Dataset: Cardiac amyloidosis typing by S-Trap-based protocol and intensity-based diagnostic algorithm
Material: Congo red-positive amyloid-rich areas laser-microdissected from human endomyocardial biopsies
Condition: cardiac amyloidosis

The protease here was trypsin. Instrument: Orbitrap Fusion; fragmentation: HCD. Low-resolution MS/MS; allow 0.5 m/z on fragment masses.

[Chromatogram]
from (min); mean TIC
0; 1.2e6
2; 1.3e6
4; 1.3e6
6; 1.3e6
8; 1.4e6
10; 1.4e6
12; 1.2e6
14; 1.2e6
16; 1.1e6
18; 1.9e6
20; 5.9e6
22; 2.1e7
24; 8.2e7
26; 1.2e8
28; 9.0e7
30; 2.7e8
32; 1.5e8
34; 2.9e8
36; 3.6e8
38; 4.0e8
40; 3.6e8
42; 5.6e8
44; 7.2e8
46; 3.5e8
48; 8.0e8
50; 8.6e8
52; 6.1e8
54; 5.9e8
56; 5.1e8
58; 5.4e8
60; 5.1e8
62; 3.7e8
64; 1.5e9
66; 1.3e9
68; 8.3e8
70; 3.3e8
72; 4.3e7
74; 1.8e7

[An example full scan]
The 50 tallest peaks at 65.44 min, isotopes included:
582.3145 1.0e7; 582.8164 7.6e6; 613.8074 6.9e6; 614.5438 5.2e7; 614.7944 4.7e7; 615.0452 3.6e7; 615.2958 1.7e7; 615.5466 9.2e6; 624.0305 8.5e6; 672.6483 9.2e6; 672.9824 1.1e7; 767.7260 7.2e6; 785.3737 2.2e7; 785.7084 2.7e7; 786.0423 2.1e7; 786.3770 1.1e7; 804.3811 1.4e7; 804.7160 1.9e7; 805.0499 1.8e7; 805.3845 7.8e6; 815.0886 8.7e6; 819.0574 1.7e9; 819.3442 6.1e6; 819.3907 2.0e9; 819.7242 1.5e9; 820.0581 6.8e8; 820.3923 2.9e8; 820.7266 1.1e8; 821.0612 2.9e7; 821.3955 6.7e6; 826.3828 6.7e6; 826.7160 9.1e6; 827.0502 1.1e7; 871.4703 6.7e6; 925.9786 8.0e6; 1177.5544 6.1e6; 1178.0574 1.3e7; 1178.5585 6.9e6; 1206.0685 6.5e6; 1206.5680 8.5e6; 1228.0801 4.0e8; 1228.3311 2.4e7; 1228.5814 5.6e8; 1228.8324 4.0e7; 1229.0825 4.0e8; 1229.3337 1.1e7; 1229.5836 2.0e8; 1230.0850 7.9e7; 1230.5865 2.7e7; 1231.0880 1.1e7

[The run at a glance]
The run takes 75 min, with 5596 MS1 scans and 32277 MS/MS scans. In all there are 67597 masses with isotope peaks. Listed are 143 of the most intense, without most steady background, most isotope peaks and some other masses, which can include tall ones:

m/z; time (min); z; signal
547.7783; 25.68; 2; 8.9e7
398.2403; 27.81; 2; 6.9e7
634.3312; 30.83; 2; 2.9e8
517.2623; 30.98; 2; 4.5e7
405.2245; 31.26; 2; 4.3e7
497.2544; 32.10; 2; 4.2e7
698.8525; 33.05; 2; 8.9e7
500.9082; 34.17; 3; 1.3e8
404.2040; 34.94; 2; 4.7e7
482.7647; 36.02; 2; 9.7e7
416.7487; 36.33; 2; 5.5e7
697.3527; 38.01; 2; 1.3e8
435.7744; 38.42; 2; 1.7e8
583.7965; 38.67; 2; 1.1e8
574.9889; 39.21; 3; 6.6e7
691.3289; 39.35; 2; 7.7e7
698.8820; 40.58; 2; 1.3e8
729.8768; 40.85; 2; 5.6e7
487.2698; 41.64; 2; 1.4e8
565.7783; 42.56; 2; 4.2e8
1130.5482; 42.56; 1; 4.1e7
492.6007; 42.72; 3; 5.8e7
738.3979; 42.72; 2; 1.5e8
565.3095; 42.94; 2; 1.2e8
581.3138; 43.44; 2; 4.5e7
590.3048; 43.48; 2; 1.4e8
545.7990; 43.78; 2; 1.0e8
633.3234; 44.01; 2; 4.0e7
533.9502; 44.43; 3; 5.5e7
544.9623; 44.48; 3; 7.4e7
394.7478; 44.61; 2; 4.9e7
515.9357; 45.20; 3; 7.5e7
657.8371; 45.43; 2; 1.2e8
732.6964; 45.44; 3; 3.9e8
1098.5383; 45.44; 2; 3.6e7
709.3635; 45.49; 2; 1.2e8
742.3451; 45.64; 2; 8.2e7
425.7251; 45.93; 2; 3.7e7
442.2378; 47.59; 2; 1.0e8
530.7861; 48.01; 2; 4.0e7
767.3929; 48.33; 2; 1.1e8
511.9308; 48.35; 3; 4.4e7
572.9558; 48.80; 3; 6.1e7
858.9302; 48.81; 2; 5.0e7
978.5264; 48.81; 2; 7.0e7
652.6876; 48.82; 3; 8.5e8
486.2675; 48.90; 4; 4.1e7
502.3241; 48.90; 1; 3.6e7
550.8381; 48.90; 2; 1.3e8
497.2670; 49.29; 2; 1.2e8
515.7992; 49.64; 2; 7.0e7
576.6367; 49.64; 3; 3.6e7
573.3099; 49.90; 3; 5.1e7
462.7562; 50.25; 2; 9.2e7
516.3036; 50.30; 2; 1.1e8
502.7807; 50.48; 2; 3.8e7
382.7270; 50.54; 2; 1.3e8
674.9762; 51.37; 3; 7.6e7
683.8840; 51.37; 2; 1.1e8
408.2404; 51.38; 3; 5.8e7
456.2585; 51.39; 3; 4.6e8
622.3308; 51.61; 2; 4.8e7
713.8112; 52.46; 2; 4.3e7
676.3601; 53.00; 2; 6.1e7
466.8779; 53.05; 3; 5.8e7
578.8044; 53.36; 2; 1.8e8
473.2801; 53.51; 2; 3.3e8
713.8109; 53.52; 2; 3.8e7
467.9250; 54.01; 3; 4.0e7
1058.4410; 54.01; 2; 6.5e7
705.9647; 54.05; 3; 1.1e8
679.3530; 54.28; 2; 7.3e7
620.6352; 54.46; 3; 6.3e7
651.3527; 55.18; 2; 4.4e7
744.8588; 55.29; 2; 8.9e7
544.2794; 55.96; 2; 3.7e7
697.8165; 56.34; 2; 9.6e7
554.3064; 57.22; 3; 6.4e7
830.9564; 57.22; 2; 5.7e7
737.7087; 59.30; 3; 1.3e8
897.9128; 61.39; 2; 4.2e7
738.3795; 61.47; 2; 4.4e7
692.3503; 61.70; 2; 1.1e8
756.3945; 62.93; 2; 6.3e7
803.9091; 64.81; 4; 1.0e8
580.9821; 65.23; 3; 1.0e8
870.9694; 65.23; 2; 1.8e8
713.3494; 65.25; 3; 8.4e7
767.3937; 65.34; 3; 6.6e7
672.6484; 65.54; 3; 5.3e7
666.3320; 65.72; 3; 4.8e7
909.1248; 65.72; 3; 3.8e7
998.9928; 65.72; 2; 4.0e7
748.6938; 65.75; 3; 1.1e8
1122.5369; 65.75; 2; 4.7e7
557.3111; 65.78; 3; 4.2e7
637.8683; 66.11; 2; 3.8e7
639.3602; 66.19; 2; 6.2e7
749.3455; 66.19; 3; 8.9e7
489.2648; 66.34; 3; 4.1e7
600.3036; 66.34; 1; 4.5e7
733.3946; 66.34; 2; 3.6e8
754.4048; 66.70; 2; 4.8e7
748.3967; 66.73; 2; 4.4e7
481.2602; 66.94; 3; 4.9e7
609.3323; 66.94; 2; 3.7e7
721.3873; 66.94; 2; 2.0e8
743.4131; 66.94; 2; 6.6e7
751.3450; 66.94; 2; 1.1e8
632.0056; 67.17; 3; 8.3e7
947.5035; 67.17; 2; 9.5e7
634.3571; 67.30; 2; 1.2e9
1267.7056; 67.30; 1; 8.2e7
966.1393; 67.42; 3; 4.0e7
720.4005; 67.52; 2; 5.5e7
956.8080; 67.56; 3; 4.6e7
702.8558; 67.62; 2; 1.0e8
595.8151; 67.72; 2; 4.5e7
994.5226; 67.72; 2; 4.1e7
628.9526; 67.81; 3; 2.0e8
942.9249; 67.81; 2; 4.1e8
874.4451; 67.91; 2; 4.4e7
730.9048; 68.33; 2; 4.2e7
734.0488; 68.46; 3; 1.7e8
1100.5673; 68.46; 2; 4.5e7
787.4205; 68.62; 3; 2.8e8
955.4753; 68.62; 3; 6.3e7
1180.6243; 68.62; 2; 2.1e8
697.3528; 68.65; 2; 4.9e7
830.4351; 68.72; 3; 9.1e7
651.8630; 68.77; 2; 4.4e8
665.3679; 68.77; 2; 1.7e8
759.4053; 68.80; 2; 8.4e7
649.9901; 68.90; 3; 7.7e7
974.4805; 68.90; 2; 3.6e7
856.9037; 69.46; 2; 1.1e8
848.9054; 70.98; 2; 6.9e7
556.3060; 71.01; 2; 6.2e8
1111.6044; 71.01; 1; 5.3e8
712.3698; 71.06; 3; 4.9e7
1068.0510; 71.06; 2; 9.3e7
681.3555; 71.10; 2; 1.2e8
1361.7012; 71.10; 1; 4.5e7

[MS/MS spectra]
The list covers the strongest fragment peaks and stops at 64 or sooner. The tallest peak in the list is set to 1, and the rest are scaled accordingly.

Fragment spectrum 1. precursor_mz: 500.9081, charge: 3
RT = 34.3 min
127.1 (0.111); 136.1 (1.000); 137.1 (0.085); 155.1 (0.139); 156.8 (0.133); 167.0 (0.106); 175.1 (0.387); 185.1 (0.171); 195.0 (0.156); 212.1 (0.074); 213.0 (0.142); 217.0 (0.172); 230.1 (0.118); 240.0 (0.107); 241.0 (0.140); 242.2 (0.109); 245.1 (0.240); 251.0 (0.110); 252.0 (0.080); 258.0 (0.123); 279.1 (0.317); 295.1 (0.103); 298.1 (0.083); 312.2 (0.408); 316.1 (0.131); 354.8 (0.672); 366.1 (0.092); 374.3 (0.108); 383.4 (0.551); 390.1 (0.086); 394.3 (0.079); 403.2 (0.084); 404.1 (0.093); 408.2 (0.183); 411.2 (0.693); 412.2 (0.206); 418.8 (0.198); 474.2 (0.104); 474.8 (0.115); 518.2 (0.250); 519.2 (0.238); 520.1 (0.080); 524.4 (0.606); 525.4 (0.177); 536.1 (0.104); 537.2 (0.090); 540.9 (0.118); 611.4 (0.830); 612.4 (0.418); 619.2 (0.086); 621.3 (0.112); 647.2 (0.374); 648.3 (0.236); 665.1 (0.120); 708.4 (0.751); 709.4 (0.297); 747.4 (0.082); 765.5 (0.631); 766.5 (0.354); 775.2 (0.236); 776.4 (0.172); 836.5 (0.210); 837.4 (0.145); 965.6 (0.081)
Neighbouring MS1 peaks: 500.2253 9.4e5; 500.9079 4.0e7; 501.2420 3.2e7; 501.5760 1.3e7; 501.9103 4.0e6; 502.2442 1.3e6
Putative peptide: QEYDEAGPSIVHR - very high
From: Actin, alpha cardiac muscle 1 (ACTC1, P68032) (or a close relative)
What each peak is: immonium Y (136.1), y5 (611.4), y6 (708.4), y3 (411.2), y6^2 (354.8), y7 (765.5), y4 (524.4), y7^2 (383.4), y5 M+1 (612.4), y2 (312.2), y1 (175.1), y7 M+1 (766.5), y6 M+1 (709.4), b4-H2O (518.2), y8 (836.5), y3 M+1 (412.2), y8^2 (418.8), y4 M+1 (525.4), y8 M+1 (837.4), y2^2 (156.8), a2 (230.1), y10^2 (540.9), b4 (536.1), y2-NH3 (295.1), b3-H2O (403.2), y9 (965.6), y3-NH3 (394.3)

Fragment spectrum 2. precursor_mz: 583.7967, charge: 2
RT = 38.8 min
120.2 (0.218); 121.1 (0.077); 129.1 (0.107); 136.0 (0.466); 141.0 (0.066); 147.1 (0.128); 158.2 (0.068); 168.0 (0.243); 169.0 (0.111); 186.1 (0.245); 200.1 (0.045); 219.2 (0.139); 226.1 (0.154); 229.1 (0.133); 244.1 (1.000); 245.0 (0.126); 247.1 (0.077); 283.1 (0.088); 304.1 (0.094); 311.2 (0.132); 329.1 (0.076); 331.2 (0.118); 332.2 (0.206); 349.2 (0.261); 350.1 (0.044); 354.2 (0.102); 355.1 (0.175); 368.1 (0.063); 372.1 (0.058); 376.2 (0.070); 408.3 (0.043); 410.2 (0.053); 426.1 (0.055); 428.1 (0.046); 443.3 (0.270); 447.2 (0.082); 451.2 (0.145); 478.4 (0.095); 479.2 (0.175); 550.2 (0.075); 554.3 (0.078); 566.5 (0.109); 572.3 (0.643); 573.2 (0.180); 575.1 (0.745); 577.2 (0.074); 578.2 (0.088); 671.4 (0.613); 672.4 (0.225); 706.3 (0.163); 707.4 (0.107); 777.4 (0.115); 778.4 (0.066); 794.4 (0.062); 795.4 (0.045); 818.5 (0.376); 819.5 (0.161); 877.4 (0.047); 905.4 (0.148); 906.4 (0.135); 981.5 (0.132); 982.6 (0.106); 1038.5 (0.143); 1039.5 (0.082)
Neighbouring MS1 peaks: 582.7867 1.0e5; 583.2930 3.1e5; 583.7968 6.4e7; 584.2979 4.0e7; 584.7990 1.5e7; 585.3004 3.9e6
Putative peptide: QGYFVEAQPK - very high
From: Serum amyloid P-component (APCS, P02743)
What each peak is: y2 (244.1), parent-H2O^2 (575.1), y5 (572.3), y6 (671.4), immonium Y (136.0), y7 (818.5), y4 (443.3), b3 (349.2), b2 (186.1), b2-H2O (168.0), y6 M+1 (672.4), immonium F (120.2), b3-NH3 (332.2), y5 M+1 (573.2), b4-NH3 (479.2), y3-NH3 (355.1), b6-H2O (706.3), y7 M+1 (819.5), y2-H2O (226.1), b8-H2O (905.4), y9 (1038.5), y8 (981.5), y1 (147.1), b3-H2O (331.2), b7-H2O (777.4), y1-H2O (129.1), y3-H2O (354.2), b5-NH3 (578.2), y9 M+1 (1039.5), y5-H2O (554.3), b5-H2O (577.2), a2 (158.2), b7 (795.4), b3 M+1 (350.1)

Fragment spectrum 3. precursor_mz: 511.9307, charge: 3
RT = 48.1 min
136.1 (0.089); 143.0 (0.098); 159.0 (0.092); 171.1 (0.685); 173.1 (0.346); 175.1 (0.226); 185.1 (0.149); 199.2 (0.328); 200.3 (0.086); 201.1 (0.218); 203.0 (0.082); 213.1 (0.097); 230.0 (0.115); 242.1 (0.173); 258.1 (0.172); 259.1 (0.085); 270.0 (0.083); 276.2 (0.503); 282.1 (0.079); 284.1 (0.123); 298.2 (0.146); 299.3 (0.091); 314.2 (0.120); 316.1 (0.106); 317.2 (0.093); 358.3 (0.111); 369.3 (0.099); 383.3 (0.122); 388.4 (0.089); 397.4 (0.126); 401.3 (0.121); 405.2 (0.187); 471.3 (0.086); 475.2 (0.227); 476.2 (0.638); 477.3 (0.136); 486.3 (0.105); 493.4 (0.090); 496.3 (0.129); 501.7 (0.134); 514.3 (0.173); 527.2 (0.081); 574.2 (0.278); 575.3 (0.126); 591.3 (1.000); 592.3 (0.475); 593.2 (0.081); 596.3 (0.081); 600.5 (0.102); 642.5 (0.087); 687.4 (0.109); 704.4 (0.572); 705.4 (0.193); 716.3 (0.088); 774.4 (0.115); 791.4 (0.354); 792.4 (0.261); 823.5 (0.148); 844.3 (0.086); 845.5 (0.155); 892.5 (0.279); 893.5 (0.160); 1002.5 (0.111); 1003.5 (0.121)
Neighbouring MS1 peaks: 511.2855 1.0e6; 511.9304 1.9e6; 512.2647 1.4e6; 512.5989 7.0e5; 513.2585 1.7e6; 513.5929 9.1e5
Putative peptide: VVDSLQTSLDAETR - very high
From: Myosin-7 (MYH7, P12883) (or a close relative)
What each peak is: y5 (591.3), a2 (171.1), y4 (476.2), y6 (704.4), y2 (276.2), y5 M+1 (592.3), y7 (791.4), b2 (199.2), y8 (892.5), y5-NH3 (574.2), y1 (175.1), y6 M+1 (705.4), y3 (405.2), b5 (514.3), y8 M+1 (893.5), y4 M+1 (477.3), b5-H2O (496.3), y5-NH3 M+1 (575.3), b4 (401.3), y9-NH3 (1003.5), b3 (314.2), a5 (486.3), b6 (642.5)

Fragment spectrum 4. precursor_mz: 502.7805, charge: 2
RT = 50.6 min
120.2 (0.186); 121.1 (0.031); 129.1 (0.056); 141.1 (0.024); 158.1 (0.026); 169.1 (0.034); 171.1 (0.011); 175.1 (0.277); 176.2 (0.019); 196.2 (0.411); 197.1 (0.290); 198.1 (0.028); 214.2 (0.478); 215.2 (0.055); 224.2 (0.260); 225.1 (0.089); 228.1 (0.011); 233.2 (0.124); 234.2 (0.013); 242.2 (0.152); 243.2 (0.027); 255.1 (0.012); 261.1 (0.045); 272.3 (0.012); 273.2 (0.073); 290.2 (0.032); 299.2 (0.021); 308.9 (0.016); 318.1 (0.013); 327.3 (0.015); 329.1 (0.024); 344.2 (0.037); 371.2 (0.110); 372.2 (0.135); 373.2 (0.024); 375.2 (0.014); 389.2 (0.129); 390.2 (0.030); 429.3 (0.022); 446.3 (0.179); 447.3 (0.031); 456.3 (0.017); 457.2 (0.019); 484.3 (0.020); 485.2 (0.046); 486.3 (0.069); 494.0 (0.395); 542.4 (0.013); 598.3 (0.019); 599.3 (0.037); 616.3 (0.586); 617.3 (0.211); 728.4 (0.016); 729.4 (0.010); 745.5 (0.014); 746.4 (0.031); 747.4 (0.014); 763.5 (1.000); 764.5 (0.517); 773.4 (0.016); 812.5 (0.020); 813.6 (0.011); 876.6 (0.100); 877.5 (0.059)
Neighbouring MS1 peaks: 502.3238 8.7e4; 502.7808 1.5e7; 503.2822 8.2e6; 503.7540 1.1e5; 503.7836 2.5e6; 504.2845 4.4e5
Putative peptide: QLFLGGVDR - very high
From: ADP/ATP translocase 1 (SLC25A4, P12235)
What each peak is: y7 (763.5), y6 (616.3), y7 M+1 (764.5), a2 (214.2), parent-H2O^2 (494.0), y1 (175.1), b2-H2O (224.2), y6 M+1 (617.3), immonium F (120.2), y4 (446.3), b2 (242.2), b3-NH3 or y3-NH3 (372.2), y3 or b3 (389.2), b3-H2O or y3-H2O (371.2), y8 (876.6), y2-NH3 (273.2), y5-NH3 (486.3), y8 M+1 (877.5), y2 (290.2), y4 M+1 (447.3), y7-NH3 (746.4), y1-NH3 (158.1), y4-NH3 (429.3), b8-H2O (812.5), y7-NH3 M+1 (747.4), b8-H2O M+1 (813.6)

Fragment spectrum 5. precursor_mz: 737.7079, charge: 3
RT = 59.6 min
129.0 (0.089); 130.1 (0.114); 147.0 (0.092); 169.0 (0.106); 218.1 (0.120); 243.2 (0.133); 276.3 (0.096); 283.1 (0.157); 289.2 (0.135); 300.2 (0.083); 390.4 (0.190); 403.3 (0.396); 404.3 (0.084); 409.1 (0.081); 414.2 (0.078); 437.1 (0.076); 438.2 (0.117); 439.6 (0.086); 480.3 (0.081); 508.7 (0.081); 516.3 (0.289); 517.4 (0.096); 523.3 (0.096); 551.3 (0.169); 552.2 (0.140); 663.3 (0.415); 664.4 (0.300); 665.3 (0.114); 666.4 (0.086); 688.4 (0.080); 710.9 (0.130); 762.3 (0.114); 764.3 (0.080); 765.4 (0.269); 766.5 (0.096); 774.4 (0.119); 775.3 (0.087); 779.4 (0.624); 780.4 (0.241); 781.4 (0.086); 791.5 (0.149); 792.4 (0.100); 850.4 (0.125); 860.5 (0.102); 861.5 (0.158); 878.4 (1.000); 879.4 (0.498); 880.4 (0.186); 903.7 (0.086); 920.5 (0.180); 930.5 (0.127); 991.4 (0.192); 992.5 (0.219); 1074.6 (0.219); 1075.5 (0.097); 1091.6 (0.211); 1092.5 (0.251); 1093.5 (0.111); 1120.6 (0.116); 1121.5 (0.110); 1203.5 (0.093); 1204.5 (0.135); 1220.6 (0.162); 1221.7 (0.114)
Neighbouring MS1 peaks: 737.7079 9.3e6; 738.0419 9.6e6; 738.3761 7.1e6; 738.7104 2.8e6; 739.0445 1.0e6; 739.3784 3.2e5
Putative peptide: LGEHNIDVLEGNEQFINAAK - very high
From: Trypsin (P00761, Sus scrofa), a common contaminant
What each peak is: b8 (878.4), b7 (779.4), b8 M+1 (879.4), y6 (663.3), y4 (403.3), y5 (516.3), b7 M+1 (780.4), y10 (1091.6), b9 (991.4), b7^2 (390.4), y8 (920.5), b5 (551.3), y11 (1220.6), y7 (791.5), y3 (289.2), b13^2 (710.9), a8 (850.4), y2 (218.1), y14^2 or y7-NH3 (774.4), b10 (1120.6), y1-NH3 (130.1), y11 M+1 (1221.7), b8-H2O (860.5), b5^2 (276.3), y5 M+1 (517.4), y1 (147.0), y4 M+1 (404.3), b3 (300.2), b4 (437.1)

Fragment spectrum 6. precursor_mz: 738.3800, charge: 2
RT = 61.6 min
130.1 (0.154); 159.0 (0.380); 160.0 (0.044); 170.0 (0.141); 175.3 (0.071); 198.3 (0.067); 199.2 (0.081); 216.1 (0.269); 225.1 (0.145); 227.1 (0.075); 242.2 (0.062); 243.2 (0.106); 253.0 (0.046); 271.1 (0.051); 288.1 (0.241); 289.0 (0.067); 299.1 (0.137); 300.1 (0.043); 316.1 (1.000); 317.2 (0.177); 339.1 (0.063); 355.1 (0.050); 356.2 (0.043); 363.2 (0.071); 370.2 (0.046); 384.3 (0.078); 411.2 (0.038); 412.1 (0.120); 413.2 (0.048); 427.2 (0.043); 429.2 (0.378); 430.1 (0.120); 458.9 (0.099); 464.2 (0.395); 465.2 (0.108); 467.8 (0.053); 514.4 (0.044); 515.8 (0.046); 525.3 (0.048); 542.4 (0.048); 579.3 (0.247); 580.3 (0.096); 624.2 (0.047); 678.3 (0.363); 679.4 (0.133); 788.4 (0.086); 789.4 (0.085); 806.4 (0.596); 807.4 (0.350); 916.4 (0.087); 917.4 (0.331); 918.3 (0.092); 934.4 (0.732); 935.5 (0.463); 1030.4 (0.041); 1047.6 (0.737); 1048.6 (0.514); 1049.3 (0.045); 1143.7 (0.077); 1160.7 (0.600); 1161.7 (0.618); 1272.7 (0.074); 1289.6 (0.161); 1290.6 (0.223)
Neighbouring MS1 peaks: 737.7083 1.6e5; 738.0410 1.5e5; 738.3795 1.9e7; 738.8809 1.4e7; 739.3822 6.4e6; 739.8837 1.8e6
Putative peptide: WELLQQVDTSTR - very high
From: Keratin, type II cytoskeletal 1 (KRT1, P04264) (or a close relative), a common contaminant
What each peak is: b2 (316.1), y9 (1047.6), y8 (934.4), y10 (1160.7), y7 (806.4), y9 M+1 (1048.6), y8 M+1 (935.5), y4 (464.2), b3 (429.2), y6 (678.3), y7 M+1 (807.4), y8-NH3 (917.4), y5 (579.3), a2 (288.1), y11 (1289.6), b2-NH3 (299.1), y6 M+1 (679.4), b3 M+1 (430.1), b3-NH3 (412.1), y4 M+1 (465.2), y8-H2O^2 (458.9), y5 M+1 (580.3), y8-NH3 M+1 (918.3), y8-H2O (916.4), y7-H2O (788.4), y10-NH3 (1143.7), y11-NH3 (1272.7), y1 (175.3), y3 (363.2), y8^2 (467.8), b4 (542.4), a4 (514.4), y9-NH3 (1030.4), b3-H2O (411.2)

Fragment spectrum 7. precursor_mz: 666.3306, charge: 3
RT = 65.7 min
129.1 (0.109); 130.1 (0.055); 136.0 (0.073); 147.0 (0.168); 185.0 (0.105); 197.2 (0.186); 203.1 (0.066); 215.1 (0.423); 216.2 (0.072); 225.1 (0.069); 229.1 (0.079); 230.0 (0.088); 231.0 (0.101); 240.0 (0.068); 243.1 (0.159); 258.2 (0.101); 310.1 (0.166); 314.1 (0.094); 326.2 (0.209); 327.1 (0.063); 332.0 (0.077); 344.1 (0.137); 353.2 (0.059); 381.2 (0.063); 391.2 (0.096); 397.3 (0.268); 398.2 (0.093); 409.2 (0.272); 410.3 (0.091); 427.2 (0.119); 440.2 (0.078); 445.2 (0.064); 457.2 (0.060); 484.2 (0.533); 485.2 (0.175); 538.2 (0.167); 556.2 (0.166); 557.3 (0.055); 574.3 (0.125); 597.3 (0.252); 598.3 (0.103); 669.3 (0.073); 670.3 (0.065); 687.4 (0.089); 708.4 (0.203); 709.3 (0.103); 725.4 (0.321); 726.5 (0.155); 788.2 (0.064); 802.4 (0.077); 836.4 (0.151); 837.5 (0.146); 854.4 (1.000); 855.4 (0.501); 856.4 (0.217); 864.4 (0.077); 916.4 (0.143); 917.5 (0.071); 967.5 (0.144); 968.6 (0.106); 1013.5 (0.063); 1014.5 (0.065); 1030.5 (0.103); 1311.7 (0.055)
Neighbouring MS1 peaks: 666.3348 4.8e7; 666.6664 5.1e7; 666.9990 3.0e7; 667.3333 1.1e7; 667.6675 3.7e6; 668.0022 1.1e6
Putative peptide: ELTTEIDNNIEQISSYK - very high
From: Keratin, type I cytoskeletal 10 (KRT10, P13645) (or a close relative), a common contaminant
What each peak is: y7 (854.4), y4 (484.2), y7 M+1 (855.4), a2 (215.1), y6 (725.4), y3 (397.3), y5 (597.3), b3-H2O (326.2), y6-NH3 (708.4), y4 M+1 (485.2), y1 (147.0), y2 (310.1), b5-H2O (556.2), b2 (243.1), y6 M+1 (726.5), y7-H2O (836.4), y8 (967.5), b8 (916.4), b3 (344.1), b5 (574.3), b4-H2O (427.2), y1-H2O (129.1), y8 M+1 (968.6), b9 (1030.5), y6-NH3 M+1 (709.3), y3 M+1 (398.2), b6 (687.4), b7 (802.4), immonium Y (136.0), b6-H2O (669.3), b8 M+1 (917.5), b2-H2O (225.1), b4 (445.2), b9-NH3 (1013.5), b5-H2O M+1 (557.3)

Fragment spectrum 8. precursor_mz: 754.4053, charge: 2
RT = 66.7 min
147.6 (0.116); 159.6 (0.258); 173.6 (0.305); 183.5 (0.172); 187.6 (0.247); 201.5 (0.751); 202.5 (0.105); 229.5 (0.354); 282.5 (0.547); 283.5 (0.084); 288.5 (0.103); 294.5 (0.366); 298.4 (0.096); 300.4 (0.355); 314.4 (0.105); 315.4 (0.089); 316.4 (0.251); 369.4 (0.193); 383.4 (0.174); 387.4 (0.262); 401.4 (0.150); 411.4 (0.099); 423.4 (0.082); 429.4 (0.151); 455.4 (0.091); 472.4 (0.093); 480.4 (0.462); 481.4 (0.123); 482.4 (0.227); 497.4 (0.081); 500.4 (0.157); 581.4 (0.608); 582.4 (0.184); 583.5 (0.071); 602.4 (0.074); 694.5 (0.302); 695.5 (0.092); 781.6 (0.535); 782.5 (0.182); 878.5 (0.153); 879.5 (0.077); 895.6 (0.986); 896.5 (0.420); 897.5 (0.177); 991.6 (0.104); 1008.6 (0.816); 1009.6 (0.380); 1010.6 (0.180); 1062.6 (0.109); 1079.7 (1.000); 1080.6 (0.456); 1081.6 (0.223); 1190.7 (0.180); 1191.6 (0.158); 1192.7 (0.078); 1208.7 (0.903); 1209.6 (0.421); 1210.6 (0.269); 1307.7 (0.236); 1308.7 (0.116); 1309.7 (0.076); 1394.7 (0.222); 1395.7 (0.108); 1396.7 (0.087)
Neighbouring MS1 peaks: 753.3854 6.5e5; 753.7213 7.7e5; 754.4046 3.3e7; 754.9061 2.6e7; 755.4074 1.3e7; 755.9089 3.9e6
Putative peptide: LSVEALNSLTGEFK - very high
From: Creatine kinase M-type (CKM, P06732)
What each peak is: y10 (1079.7), y8 (895.6), y11 (1208.7), y9 (1008.6), y5 (581.4), y7 (781.6), y4 (480.4), y10 M+1 (1080.6), y11 M+1 (1209.6), y8 M+1 (896.5), y9 M+1 (1009.6), b3 (300.4), y6 (694.5), y12 (1307.7), b5-H2O (482.4), y13 (1394.7), y5 M+1 (582.4), y7 M+1 (782.5), y11-H2O (1190.7), y11-H2O M+1 (1191.6), b5 (500.4), y8-NH3 (878.5), b4 (429.4), a4 (401.4), y4 M+1 (481.4), y12 M+1 (1308.7), y10-NH3 (1062.6), y13 M+1 (1395.7), y9-NH3 (991.6), b4-H2O (411.4), a5 (472.4), y6 M+1 (695.5), y3 (423.4), y8-NH3 M+1 (879.5)

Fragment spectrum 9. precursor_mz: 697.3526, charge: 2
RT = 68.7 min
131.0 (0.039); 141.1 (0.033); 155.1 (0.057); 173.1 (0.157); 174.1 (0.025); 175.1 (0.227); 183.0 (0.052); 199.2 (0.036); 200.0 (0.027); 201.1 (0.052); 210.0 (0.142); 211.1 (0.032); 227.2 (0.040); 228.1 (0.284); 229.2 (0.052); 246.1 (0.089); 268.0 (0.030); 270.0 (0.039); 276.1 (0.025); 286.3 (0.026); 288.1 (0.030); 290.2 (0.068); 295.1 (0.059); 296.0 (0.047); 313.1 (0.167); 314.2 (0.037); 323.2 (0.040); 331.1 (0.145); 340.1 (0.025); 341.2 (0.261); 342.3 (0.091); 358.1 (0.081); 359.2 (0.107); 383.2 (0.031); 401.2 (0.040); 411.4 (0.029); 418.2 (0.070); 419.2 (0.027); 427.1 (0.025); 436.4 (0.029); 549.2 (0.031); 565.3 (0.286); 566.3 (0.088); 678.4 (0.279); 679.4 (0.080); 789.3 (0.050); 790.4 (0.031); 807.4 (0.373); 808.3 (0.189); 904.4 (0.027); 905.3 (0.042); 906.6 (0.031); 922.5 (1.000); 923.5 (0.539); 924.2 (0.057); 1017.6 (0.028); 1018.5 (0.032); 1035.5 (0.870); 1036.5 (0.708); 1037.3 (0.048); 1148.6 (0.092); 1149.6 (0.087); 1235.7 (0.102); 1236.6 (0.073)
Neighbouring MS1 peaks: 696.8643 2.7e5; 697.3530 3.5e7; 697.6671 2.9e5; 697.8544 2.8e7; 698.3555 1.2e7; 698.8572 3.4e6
Putative peptide: ASSIIDELFQDR - very high
From: Clusterin (CLU, P10909)
What each peak is: y7 (922.5), y8 (1035.5), y8 M+1 (1036.5), y7 M+1 (923.5), y6 (807.4), y4 (565.3), b3-H2O (228.1), y5 (678.4), b4-H2O (341.2), y1 (175.1), y6 M+1 (808.3), a4 (331.1), b4 (359.2), y10 (1235.7), y9 (1148.6), b3 (246.1), y4 M+1 (566.3), y5 M+1 (679.4), y10 M+1 (1236.6), y3 (418.2), y2 (290.2), y6-H2O (789.3), y7-NH3 (905.3), y3-NH3 (401.2), b2-H2O (141.1), y8-NH3 (1018.5), y8-H2O (1017.6), y7-H2O (904.4), y3 M+1 (419.2)

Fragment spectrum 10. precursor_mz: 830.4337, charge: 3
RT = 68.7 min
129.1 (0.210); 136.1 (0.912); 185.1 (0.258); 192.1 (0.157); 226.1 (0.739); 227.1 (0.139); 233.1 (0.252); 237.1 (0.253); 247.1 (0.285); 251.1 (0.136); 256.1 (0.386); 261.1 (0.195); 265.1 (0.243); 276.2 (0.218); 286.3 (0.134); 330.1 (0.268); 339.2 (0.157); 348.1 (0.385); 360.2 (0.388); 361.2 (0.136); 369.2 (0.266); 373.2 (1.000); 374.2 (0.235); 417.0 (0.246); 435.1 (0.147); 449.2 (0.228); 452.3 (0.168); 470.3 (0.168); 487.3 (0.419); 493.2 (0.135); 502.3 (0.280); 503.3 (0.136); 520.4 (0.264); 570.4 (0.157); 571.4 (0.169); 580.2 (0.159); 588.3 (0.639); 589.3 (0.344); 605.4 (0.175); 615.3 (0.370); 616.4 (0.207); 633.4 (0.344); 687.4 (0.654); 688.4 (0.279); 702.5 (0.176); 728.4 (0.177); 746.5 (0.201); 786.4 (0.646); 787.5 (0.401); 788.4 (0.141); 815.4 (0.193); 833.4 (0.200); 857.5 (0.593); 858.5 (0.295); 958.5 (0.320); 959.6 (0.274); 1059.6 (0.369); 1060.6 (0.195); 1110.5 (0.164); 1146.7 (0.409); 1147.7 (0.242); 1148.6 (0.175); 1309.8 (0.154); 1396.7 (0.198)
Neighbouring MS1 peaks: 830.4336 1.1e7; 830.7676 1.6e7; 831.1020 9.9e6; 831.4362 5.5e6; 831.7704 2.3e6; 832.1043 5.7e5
Putative peptide: YTIAALLSPYSYSTTAVVTNPKE - very high
From: Transthyretin (TTR, P02766)
What each peak is: y3 (373.2), immonium Y (136.1), y6 (687.4), y7 (786.4), y5 (588.3), y8 (857.5), y4 (487.3), y11 (1146.7), y7 M+1 (787.5), b3-H2O (360.2), b6-H2O (615.3), y10 (1059.6), b6 (633.4), y9 (958.5), y8 M+1 (858.5), b2-H2O (247.1), b5-H2O (502.3), y6 M+1 (688.4), b5 (520.4), a2 (237.1), b2 (265.1), y11 M+1 (1147.7), y3 M+1 (374.2), b4 (449.2), y2 (276.2), b7 (746.5), b8 (833.4), y13 (1396.7), y10 M+1 (1060.6), b8-H2O (815.4), b7-H2O (728.4), a6 (605.4), y5-NH3 (571.4), y4-NH3 (470.3), y12 (1309.8), b3-H2O M+1 (361.2)

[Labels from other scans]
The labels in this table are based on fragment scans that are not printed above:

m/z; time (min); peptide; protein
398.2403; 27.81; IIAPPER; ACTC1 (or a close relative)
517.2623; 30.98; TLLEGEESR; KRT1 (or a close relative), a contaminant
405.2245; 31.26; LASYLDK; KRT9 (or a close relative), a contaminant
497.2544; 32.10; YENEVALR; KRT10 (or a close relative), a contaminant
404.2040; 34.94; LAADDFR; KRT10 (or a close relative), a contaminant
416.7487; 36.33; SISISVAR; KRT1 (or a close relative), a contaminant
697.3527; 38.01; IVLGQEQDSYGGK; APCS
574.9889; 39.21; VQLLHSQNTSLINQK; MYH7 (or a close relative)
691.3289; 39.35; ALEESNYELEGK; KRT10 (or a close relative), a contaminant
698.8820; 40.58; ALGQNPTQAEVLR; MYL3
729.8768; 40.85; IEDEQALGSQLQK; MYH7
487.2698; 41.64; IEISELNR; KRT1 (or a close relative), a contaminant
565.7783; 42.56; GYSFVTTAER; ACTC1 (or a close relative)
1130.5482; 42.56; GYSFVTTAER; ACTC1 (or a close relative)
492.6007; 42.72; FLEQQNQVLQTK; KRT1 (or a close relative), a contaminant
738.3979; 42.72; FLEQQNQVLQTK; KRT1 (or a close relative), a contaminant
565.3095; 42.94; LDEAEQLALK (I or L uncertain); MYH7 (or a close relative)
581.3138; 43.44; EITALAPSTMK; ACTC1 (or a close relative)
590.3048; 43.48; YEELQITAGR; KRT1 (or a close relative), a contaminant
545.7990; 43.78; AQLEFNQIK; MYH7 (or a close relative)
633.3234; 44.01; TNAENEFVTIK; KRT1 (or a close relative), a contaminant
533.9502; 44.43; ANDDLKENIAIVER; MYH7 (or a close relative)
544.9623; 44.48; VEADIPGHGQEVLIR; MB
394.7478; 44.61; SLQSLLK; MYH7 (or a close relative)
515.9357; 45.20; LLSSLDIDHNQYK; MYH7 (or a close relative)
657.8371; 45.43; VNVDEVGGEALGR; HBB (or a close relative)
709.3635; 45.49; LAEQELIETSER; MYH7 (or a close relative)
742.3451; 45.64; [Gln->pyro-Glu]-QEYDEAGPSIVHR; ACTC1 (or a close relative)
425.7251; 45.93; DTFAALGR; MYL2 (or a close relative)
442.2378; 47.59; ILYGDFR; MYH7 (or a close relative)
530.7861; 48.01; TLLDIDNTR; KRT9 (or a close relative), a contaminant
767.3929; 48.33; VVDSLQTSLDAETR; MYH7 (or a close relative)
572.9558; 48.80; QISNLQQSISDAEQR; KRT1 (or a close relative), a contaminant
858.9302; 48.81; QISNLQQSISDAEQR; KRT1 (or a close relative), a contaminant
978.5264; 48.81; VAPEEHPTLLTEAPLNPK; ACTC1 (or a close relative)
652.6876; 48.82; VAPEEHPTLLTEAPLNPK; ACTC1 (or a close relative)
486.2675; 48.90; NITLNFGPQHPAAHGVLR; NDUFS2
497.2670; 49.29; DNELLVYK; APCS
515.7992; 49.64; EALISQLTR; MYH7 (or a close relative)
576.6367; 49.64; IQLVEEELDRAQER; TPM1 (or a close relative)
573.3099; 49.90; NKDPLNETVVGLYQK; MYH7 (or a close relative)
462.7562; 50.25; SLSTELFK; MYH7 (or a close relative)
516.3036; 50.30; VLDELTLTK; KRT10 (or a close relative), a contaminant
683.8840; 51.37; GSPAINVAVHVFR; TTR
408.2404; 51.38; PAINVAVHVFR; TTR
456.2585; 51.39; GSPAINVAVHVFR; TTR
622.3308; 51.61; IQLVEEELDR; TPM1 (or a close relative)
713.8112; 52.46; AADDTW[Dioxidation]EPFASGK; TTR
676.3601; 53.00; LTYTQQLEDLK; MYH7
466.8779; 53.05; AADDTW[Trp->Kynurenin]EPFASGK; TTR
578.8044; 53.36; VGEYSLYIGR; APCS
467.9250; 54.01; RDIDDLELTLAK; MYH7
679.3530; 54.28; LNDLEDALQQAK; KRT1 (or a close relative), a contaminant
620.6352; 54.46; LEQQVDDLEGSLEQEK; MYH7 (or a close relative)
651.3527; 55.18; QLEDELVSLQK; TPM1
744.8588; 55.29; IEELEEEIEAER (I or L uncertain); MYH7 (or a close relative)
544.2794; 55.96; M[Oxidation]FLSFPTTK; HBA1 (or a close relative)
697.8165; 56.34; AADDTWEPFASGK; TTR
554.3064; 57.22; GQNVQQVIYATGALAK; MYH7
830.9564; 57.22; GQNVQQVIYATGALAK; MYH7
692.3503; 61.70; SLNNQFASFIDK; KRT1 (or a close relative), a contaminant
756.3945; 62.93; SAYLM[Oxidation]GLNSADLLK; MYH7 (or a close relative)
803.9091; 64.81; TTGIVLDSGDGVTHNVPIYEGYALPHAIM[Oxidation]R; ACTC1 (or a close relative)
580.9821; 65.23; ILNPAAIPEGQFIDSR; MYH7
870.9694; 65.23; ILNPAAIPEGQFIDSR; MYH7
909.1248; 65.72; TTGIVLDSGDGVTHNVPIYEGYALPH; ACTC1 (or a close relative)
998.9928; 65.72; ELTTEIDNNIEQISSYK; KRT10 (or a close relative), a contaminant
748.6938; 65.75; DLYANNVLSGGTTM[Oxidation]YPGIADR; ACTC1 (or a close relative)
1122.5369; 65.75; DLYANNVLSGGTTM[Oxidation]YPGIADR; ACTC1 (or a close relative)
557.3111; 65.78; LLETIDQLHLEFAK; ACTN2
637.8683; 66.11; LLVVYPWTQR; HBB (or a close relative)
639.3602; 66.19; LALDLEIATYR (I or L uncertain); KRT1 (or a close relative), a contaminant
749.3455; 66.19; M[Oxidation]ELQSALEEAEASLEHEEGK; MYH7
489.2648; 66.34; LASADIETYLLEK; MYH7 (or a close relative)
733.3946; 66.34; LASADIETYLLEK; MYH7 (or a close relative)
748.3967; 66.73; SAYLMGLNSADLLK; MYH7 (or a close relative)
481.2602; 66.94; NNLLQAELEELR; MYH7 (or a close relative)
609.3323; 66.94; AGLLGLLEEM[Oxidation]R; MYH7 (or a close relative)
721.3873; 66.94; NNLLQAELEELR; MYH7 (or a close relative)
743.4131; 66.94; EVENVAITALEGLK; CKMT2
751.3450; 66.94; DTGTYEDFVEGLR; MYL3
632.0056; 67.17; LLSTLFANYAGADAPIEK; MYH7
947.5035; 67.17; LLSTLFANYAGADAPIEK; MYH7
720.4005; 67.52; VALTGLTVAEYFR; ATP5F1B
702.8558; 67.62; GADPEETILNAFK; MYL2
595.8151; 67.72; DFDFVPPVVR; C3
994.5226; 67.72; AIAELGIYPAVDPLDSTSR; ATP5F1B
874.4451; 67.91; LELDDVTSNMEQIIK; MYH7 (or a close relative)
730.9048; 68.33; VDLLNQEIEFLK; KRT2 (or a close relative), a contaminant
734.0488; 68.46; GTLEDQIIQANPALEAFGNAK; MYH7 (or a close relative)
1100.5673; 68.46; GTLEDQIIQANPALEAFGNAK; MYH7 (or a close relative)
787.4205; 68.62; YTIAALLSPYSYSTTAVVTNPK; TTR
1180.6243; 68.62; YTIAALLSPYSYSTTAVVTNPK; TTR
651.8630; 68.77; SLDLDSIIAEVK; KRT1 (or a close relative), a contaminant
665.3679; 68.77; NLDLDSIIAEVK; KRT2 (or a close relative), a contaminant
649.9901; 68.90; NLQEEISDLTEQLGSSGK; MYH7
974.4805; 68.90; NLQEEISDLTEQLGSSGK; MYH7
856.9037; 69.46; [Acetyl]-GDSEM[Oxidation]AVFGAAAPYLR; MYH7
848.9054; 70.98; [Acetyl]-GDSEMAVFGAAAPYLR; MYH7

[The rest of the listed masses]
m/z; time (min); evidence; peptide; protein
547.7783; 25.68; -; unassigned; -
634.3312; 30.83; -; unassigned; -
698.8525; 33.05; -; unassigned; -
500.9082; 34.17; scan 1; QEYDEAGPSIVHR; ACTC1 (or a close relative)
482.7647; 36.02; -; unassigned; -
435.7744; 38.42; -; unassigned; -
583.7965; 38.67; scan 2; QGYFVEAQPK; APCS
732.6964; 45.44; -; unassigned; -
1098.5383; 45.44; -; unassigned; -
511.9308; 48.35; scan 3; VVDSLQTSLDAETR; MYH7 (or a close relative)
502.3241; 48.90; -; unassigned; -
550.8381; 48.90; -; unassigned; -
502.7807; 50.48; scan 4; QLFLGGVDR; SLC25A4
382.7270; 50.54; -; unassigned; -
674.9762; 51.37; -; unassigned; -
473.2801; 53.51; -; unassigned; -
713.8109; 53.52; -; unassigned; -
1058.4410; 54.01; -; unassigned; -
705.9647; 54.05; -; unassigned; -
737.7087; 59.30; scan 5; LGEHNIDVLEGNEQFINAAK; Trypsin (P00761) of Sus scrofa, a contaminant
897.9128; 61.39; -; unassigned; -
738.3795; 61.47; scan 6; WELLQQVDTSTR; KRT1 (or a close relative), a contaminant
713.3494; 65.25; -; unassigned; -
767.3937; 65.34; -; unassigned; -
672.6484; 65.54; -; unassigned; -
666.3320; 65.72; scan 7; ELTTEIDNNIEQISSYK; KRT10 (or a close relative), a contaminant
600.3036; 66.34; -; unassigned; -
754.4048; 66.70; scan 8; LSVEALNSLTGEFK; CKM
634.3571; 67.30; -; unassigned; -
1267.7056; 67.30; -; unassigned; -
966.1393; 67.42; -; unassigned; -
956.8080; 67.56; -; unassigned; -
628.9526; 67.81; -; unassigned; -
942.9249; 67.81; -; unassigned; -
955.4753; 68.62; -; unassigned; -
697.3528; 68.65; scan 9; ASSIIDELFQDR; CLU
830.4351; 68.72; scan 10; YTIAALLSPYSYSTTAVVTNPKE; TTR
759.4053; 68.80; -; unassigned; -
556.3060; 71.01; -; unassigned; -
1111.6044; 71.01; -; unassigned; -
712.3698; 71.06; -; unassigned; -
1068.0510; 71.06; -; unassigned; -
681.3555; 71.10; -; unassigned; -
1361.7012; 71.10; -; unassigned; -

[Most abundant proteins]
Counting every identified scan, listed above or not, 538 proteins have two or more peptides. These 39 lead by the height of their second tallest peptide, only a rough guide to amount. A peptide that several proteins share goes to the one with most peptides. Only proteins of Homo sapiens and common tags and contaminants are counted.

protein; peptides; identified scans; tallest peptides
Transthyretin (TTR, P02766); 28; 271; 1.7e9 4.6e8 2.8e8
Actin, alpha cardiac muscle 1 (ACTC1, P68032) (or a close relative); 37; 280; 8.5e8 4.2e8 1.9e8
Myosin-7 (MYH7, P12883); 196; 1153; 3.6e8 2.0e8 1.8e8
Keratin, type II cytoskeletal 1 (KRT1, P04264), a common contaminant; 57; 223; 4.4e8 1.5e8 1.4e8
Serum amyloid P-component (APCS, P02743); 11; 48; 1.8e8 1.3e8 1.2e8
Trypsin (P00761, Sus scrofa), a common contaminant; 4; 48; 2.9e8 1.3e8 3.4e7
Myosin light chain 3 (MYL3, P08590); 19; 83; 1.3e8 1.1e8 2.9e7
Keratin, type I cytoskeletal 10 (KRT10, P13645), a common contaminant; 34; 148; 1.1e8 7.7e7 4.8e7
Hemoglobin subunit beta (HBB, P68871); 11; 55; 1.2e8 4.7e7 3.8e7
Tropomyosin alpha-1 chain (TPM1, P09493); 37; 113; 4.8e7 4.4e7 3.6e7
Keratin, type II cytoskeletal 2 epidermal (KRT2, P35908), a common contaminant; 38; 104; 1.7e8 4.2e7 1.9e7
ATP synthase F(1) complex subunit beta, mitochondrial (ATP5F1B, P06576); 25; 146; 5.5e7 4.1e7 2.3e7
Keratin, type I cytoskeletal 9 (KRT9, P35527), a common contaminant; 37; 163; 4.3e7 4.0e7 2.5e7
Myosin regulatory light chain 2, ventricular/cardiac muscle isoform (MYL2, P10916); 20; 121; 1.0e8 3.7e7 1.5e7
Alpha-actinin-2 (ACTN2, P35609); 46; 152; 4.2e7 3.3e7 2.0e7
Desmin (DES, P17661); 33; 130; 3.5e7 3.2e7 2.9e7
ATP synthase F(1) complex subunit alpha, mitochondrial (ATP5F1A, P25705); 25; 110; 3.3e7 3.2e7 2.6e7
Hemoglobin subunit alpha (HBA1, P69905); 8; 53; 3.7e7 3.0e7 2.5e7
ADP/ATP translocase 1 (SLC25A4, P12235); 15; 46; 3.8e7 3.0e7 2.8e7
Troponin T, cardiac muscle (TNNT2, P45379); 16; 45; 3.6e7 2.9e7 2.9e7
Creatine kinase M-type (CKM, P06732); 14; 55; 4.8e7 2.6e7 1.7e7
Creatine kinase S-type, mitochondrial (CKMT2, P17540); 13; 55; 6.6e7 2.4e7 1.8e7
Myosin-binding protein C, cardiac-type (MYBPC3, Q14896); 52; 126; 1.9e7 1.9e7 1.5e7
Apolipoprotein A-IV (APOA4, P06727); 28; 81; 2.3e7 1.9e7 1.4e7
Vitronectin (VTN, P04004); 12; 35; 2.1e7 1.9e7 1.0e7
Keratin, type I cytoskeletal 14 (KRT14, P02533), a common contaminant; 24; 53; 2.5e7 1.8e7 8.8e6
Myoglobin (MB, P02144); 6; 31; 7.4e7 1.8e7 4.5e6
Albumin (ALB, P02768); 28; 60; 2.6e7 1.7e7 1.6e7
Clusterin (CLU, P10909); 12; 31; 4.9e7 1.6e7 1.4e7
Keratin, type II cytoskeletal 6A (KRT6A, P02538), a common contaminant; 20; 46; 2.1e7 1.5e7 1.5e7
Complement C3 (C3, P01024); 23; 47; 4.5e7 1.4e7 1.2e7
Aspartate aminotransferase, mitochondrial (GOT2, P00505); 17; 31; 1.8e7 1.4e7 1.4e7
Alpha-crystallin B chain (CRYAB, P02511); 13; 33; 1.5e7 1.3e7 5.9e6
Solute carrier family 25 member 3 (SLC25A3, Q00325); 10; 22; 1.2e7 1.2e7 3.3e6
Aconitate hydratase, mitochondrial (ACO2, Q99798); 33; 71; 1.4e7 1.1e7 7.8e6
Isocitrate dehydrogenase [NADP], mitochondrial (IDH2, P48735); 16; 45; 1.2e7 1.1e7 8.8e6
Keratin, type I cytoskeletal 16 (KRT16, P08779), a common contaminant; 16; 39; 2.0e7 1.1e7 7.2e6
Malate dehydrogenase, mitochondrial (MDH2, P40926); 12; 28; 3.1e7 1.1e7 7.4e6
LIM domain-binding protein 3 (LDB3, O75112); 20; 55; 1.0e7 9.9e6 6.8e6